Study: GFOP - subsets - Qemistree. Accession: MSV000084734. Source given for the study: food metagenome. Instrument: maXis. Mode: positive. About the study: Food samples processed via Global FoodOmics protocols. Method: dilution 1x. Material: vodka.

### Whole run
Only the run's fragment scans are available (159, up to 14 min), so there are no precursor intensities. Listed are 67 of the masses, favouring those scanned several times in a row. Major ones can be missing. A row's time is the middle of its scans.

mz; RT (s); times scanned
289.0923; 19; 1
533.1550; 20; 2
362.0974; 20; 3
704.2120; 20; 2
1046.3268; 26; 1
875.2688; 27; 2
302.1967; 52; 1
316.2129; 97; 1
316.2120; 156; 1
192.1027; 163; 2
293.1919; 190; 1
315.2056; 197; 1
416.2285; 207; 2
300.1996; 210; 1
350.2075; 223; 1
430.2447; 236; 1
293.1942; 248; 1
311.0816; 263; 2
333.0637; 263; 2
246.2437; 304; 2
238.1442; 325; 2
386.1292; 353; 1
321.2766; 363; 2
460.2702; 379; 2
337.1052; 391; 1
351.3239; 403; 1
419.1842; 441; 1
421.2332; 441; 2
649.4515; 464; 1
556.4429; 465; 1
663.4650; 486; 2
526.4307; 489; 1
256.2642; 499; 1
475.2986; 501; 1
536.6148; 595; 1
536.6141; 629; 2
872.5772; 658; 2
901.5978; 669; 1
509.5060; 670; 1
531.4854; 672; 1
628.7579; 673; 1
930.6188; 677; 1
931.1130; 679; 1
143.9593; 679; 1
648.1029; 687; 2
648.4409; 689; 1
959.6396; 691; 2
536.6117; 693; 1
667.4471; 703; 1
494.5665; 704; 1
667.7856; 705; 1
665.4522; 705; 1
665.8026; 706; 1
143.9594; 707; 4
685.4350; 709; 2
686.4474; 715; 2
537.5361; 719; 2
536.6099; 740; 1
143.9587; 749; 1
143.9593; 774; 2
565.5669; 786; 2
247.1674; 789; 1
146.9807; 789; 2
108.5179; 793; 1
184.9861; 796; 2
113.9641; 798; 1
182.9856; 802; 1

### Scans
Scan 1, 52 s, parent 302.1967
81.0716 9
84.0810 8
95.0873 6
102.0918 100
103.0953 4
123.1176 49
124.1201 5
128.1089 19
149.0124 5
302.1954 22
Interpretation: [M+H]+ of C15H27NO5; best candidate, uncertain: CC1(C)CC(OC(=O)CCC(=O)O)CC(C)(C)N1CCO.
Peak assignments: m/z 302.1954 precursor; m/z 123.1176 C9H15+; m/z 102.0918 C5H12NO+; m/z 84.0810 C5H10N+
Chance of each structure for C15H27NO5 [M+H]+: CC1(C)CC(OC(=O)CCC(=O)O)CC(C)(C)N1CCO (65%); CC1(C)CC(O)CC(C)(C)N1CCOC(=O)CCC(=O)O (5%); CCON1C(C)(C)CC(OC(=O)CCC(=O)O)CC1(C)C (4%); CC(O)N1C(C)(C)CC(OC(=O)CCC(=O)O)CC1(C)C (3%); none of these (23%)

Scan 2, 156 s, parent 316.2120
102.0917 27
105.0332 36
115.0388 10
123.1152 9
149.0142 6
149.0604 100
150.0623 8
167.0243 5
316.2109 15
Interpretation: Ion C16H30NO5+, likely [M+H]+ of C16H29NO5; structure open. A better scan would help confirm this.
Peak assignments: m/z 316.2109 precursor; m/z 149.0604 C9H9O2+; m/z 115.0388 C5H7O3+; m/z 105.0332 C7H5O+; m/z 102.0917 C5H12NO+
Chance of each structure for C16H29NO5 [M+H]+: COC(=O)CCC(=O)OCCN1C(C)(C)CC(O)CC1(C)C (9%); CC1(C)CC(OC(=O)CCCC(=O)O)CC(C)(C)N1CCO (in silico) (3%); none of these (88%)

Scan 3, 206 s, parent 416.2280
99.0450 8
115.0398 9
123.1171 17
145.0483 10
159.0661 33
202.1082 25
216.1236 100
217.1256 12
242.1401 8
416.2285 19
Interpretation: Ion C20H34NO8+, likely [M+H]+ of C20H33NO8; structure open.
Peak assignments: m/z 416.2285 precursor; m/z 242.1401 C12H20NO4+; m/z 216.1236 C10H18NO4+; m/z 202.1082 C9H16NO4+; m/z 159.0661 C7H11O4+; m/z 123.1171 C9H15+; m/z 115.0398 C5H7O3+; m/z 99.0450 C5H7O2+
Chance of each structure for C20H33NO8 [M+H]+: COC(=O)CCC(=O)OCCN1C(C)(C)CC(OC(=O)CCC(=O)O)CC1(C)C (in silico) (17%); none of these (83%)

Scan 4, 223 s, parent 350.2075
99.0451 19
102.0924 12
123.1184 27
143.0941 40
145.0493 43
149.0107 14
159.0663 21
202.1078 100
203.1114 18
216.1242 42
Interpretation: Ion C18H28N3O4+, likely [M+H]+ of C18H27N3O4; structure open. Likely class: Polypeptides. A better scan would help confirm this.
Peak assignments: m/z 216.1242 C10H18NO4+; m/z 202.1078 C9H16NO4+; m/z 145.0493 C6H9O4+; m/z 102.0924 C5H12NO+; m/z 99.0451 C5H7O2+
Chance of each structure for C18H27N3O4 [M+H]+: Leu-Ala-Phe, CC(C)CC(N)C(=O)NC(C)C(=O)NC(Cc1ccccc1)C(=O)O (5%); Ile-Ala-Phe, CCC(C)C(N)C(=O)NC(C)C(=O)NC(Cc1ccccc1)C(=O)O (5%); none of these (90%)

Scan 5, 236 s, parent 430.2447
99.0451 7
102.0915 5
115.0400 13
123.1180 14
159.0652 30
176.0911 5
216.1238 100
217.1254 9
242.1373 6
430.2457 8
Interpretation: Likely COC(=O)CCC(=O)OCCN1C(C)(C)CC(OC(=O)CCC(=O)OC)CC1(C)C (C21H35NO8, [M+H]+). Likely class: Carboxylic acids and derivatives.
Peak assignments: m/z 430.2457 precursor; m/z 242.1373 C12H20NO4+; m/z 216.1238 C10H18NO4+; m/z 176.0911 C7H14NO4+; m/z 159.0652 C7H11O4+ from *CCOC(=O)CCC(=O)OC; m/z 115.0400 C5H7O3+ from *C(=O)CCC(=O)OC; m/z 102.0915 C5H12NO+; m/z 99.0451 C5H7O2+
Chance of each structure for C21H35NO8 [M+H]+: COC(=O)CCC(=O)OCCN1C(C)(C)CC(OC(=O)CCC(=O)OC)CC1(C)C (78%); none of these (22%)

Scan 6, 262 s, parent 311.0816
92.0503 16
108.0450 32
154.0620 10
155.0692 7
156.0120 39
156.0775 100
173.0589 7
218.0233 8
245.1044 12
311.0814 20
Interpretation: Likely Sulfadimethoxine, COc1cc(NS(=O)(=O)c2ccc(N)cc2)nc(OC)n1 (C12H14N4O4S, [M+H]+). Likely class: Benzene and substituted derivatives.
Peak assignments: m/z 311.0814 precursor; m/z 245.1044 C12H13N4O2+ (H2O2S lost); m/z 218.0233 C6H8N3O4S+ from *S(=O)(=O)Nc1cc(OC)nc(OC)n1; m/z 156.0775 C6H10N3O2+ from *Nc1cc(OC)nc(OC)n1; m/z 156.0120 C6H6NO2S+ from *S(=O)(=O)c1ccc(N)cc1; m/z 154.0620 C6H8N3O2+ from *Nc1cc(OC)nc(OC)n1; m/z 108.0450 C6H6NO+; m/z 92.0503 C6H6N+ from *c1ccc(N)cc1
Chance of each structure for C12H14N4O4S [M+H]+: Sulfadimethoxine, COc1cc(NS(=O)(=O)c2ccc(N)cc2)nc(OC)n1 (79%); sulphamoprine, COc1cc(OC)nc(NS(=O)(=O)c2ccc(N)cc2)n1 (9%); Sulfadoxine, COc1ncnc(NS(=O)(=O)c2ccc(N)cc2)c1OC (5%); none of these (7%)

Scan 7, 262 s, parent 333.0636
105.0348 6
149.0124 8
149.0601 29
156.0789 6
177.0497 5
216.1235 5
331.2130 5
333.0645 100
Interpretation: Appears at about the same time as scan 6, and together they fit one molecule, C12H14N4O4S, as [M+H]+ there and [M+Na]+ here. Likely Sulfadimethoxine, COc1cc(NS(=O)(=O)c2ccc(N)cc2)nc(OC)n1 (C12H14N4O4S, [M+Na]+). Another ion of the same compound would help confirm this.
Peak assignments: m/z 333.0645 precursor; m/z 177.0497 C6H8N3NaO2+•; m/z 156.0789 C9H11NNa+; m/z 149.0601 C9H9O2+

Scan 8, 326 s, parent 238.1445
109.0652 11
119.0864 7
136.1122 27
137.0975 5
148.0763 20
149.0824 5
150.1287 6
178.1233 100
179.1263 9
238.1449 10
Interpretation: Ion C13H20NO3+, likely [M+H]+ of C13H19NO3; structure open.
Peak assignments: m/z 238.1449 precursor; m/z 178.1233 C11H16NO+ (C2H4O2 lost); m/z 150.1287 C10H16N+ (C3H4O3 lost); m/z 148.0763 C9H10NO+ (C4H10O2 lost); m/z 136.1122 C9H14N+; m/z 119.0864 C9H11+; m/z 109.0652 C7H9O+

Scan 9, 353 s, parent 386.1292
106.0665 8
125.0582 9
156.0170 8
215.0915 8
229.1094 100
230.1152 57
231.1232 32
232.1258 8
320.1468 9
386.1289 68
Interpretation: Ion C18H20N5O3S+, likely [M+H]+ of C18H19N5O3S; structure open.
Peak assignments: m/z 386.1289 precursor; m/z 231.1232 C12H15N4O+; m/z 230.1152 C12H14N4O+•; m/z 229.1094 C12H13N4O+; m/z 215.0915 C11H11N4O+
Chance of each structure for C18H19N5O3S [M+H]+: Nc1ccc(S(=O)(=O)Nc2nc3ccccc3nc2N2CCOCC2)cc1 (11%); none of these (89%)

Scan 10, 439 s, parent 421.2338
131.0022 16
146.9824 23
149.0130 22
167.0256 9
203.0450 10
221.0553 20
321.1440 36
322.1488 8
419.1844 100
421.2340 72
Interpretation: Best structure, with high confidence: Tri(butoxyethyl)phosphate, CCCCOCCOP(=O)(OCCOCCCC)OCCOCCCC (C18H39O7P, [M+Na]+). Likely class: Organic phosphoric acids and derivatives.
Peak assignments: m/z 421.2340 precursor; m/z 321.1440 C12H27NaO6P+; m/z 221.0553 C6H15NaO5P+; m/z 203.0450 C6H13NaO4P+; m/z 146.9824 C2H5NaO4P+
Chance of each structure for C18H39O7P [M+Na]+: Tri(butoxyethyl)phosphate, CCCCOCCOP(=O)(OCCOCCCC)OCCOCCCC (91%); none of these (9%)

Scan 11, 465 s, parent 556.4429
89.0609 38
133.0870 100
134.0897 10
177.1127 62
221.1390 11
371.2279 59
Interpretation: [M+NH4]+ of C28H58O9; probably Octaethylene glycol monododecyl ether, CCCCCCCCCCCCOCCOCCOCCOCCOCCOCCOCCOCCO or a near isomer. Likely class: Organooxygen compounds.
Peak assignments: m/z 371.2279 C16H35O9+; m/z 221.1390 C10H21O5+; m/z 177.1127 C8H17O4+; m/z 133.0870 C6H13O3+

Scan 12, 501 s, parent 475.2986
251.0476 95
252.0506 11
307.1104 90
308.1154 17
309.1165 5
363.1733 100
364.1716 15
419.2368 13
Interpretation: Ion C28H44O4P+, likely [M+H]+ of C28H43O4P; structure open. Likely class: Organic phosphoric acids and derivatives.
Peak assignments: m/z 419.2368 C24H36O4P+ (C4H8 lost); m/z 363.1733 C20H28O4P+; m/z 307.1104 C16H20O4P+

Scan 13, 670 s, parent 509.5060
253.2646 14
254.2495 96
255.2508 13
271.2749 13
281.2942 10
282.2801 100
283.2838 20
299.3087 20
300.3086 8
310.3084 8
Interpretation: [M+H]+ of C32H64N2O2; a weak lead is N-[2-(tetradecanoylamino)ethyl]hexadecanamide, CCCCCCCCCCCCCCCC(=O)NCCNC(=O)CCCCCCCCCCCCC or something close to it. Likely class: Fatty Acyls.
Peak assignments: m/z 310.3084 C20H40NO+; m/z 282.2801 C18H36NO+; m/z 281.2942 C18H37N2+; m/z 271.2749 C16H35N2O+; m/z 254.2495 C16H32NO+; m/z 253.2646 C16H33N2+

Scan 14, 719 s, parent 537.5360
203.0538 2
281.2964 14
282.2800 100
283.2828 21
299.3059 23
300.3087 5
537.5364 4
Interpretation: [M+H]+ of C34H68N2O2; a weak lead is N-[2-(hexadecanoylamino)ethyl]hexadecanamide, CCCCCCCCCCCCCCCC(=O)NCCNC(=O)CCCCCCCCCCCCCCC or something close to it.
Peak assignments: m/z 537.5364 precursor; m/z 299.3059 C18H39N2O+; m/z 282.2800 C18H36NO+; m/z 281.2964 C18H37N2+

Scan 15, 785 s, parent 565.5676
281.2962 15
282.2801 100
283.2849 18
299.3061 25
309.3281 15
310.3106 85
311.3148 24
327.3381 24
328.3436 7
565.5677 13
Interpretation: [M+H]+ of C36H72N2O2; a weak lead is N-[2-(hexadecanoylamino)ethyl]octadecanamide, CCCCCCCCCCCCCCCCCC(=O)NCCNC(=O)CCCCCCCCCCCCCCC or something close to it. Likely class: Fatty Acyls.
Peak assignments: m/z 565.5677 precursor; m/z 327.3381 C20H43N2O+; m/z 310.3106 C20H40NO+; m/z 309.3281 C20H41N2+; m/z 299.3061 C18H39N2O+; m/z 282.2801 C18H36NO+; m/z 281.2962 C18H37N2+

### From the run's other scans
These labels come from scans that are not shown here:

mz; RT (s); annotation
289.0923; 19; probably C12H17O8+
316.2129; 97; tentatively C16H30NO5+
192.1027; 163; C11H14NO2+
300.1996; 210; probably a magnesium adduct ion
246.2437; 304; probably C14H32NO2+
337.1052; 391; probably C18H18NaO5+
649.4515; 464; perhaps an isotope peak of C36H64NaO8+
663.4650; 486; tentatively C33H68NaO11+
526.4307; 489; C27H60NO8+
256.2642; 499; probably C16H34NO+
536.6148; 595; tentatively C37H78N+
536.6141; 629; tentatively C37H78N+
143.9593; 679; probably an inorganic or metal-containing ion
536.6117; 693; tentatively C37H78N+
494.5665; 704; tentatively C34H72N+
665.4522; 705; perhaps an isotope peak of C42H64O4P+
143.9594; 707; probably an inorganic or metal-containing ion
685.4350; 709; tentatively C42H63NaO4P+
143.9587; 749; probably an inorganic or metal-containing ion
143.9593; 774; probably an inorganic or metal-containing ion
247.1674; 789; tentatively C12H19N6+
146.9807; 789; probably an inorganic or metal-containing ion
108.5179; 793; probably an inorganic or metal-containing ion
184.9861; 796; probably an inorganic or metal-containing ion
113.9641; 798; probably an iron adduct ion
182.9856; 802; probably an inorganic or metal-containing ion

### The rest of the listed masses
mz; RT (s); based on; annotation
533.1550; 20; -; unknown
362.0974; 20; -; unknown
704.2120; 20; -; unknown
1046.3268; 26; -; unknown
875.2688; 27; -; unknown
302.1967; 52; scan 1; tentatively CC1(C)CC(OC(=O)CCC(=O)O)CC(C)(C)N1CCO, C15H27NO5 [M+H]+, usually a lab contaminant
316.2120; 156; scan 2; probably C16H29NO5 [M+H]+
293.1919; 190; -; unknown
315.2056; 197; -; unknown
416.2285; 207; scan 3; probably C20H33NO8 [M+H]+
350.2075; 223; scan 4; probably C18H27N3O4 [M+H]+
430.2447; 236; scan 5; likely COC(=O)CCC(=O)OCCN1C(C)(C)CC(OC(=O)CCC(=O)OC)CC1(C)C, C21H35NO8 [M+H]+, usually a lab contaminant
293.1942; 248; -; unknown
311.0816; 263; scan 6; likely Sulfadimethoxine, C12H14N4O4S [M+H]+, often an added standard
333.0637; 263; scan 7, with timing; probably [M+Na]+ of the molecule that gives 311.0816 (likely Sulfadimethoxine), often an added standard
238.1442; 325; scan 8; probably C13H19NO3 [M+H]+
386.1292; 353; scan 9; probably C18H19N5O3S [M+H]+
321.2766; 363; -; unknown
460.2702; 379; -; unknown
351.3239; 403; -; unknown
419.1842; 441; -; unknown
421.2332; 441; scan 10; Tri(butoxyethyl)phosphate, C18H39O7P [M+Na]+, usually a lab contaminant
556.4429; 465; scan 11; likely Octaethylene glycol monododecyl ether or an isomer, C28H58O9 [M+NH4]+, usually a lab contaminant
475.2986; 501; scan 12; probably C28H43O4P [M+H]+
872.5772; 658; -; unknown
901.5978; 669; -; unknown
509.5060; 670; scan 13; tentatively N-[2-(tetradecanoylamino)ethyl]hexadecanamide or an isomer, C32H64N2O2 [M+H]+, usually a lab contaminant
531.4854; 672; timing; probably [M+Na]+ of the molecule that gives 509.5060 (C32H64N2O2), usually a lab contaminant
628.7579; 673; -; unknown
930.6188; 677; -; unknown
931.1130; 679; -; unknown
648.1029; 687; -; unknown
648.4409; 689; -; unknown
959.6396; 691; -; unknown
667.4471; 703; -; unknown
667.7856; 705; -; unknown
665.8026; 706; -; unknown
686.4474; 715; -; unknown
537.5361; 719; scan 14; tentatively N-[2-(hexadecanoylamino)ethyl]hexadecanamide or an isomer, C34H68N2O2 [M+H]+, usually a lab contaminant
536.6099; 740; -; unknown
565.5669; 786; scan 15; tentatively N-[2-(hexadecanoylamino)ethyl]octadecanamide or an isomer, C36H72N2O2 [M+H]+, usually a lab contaminant

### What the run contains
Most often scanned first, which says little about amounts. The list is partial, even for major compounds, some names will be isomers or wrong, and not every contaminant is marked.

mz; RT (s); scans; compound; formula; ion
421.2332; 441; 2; Tri(butoxyethyl)phosphate, usually a lab contaminant; C18H39O7P; [M+Na]+
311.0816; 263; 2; likely Sulfadimethoxine, often an added standard; C12H14N4O4S; [M+H]+
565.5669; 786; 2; tentatively N-[2-(hexadecanoylamino)ethyl]octadecanamide or an isomer, usually a lab contaminant; C36H72N2O2; [M+H]+
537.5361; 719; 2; tentatively N-[2-(hexadecanoylamino)ethyl]hexadecanamide or an isomer, usually a lab contaminant; C34H68N2O2; [M+H]+
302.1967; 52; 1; tentatively CC1(C)CC(OC(=O)CCC(=O)O)CC(C)(C)N1CCO, usually a lab contaminant; C15H27NO5; [M+H]+
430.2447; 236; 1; likely COC(=O)CCC(=O)OCCN1C(C)(C)CC(OC(=O)CCC(=O)OC)CC1(C)C, usually a lab contaminant; C21H35NO8; [M+H]+
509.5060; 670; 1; tentatively N-[2-(tetradecanoylamino)ethyl]hexadecanamide or an isomer, usually a lab contaminant; C32H64N2O2; [M+H]+
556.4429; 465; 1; likely Octaethylene glycol monododecyl ether or an isomer, usually a lab contaminant; C28H58O9; [M+NH4]+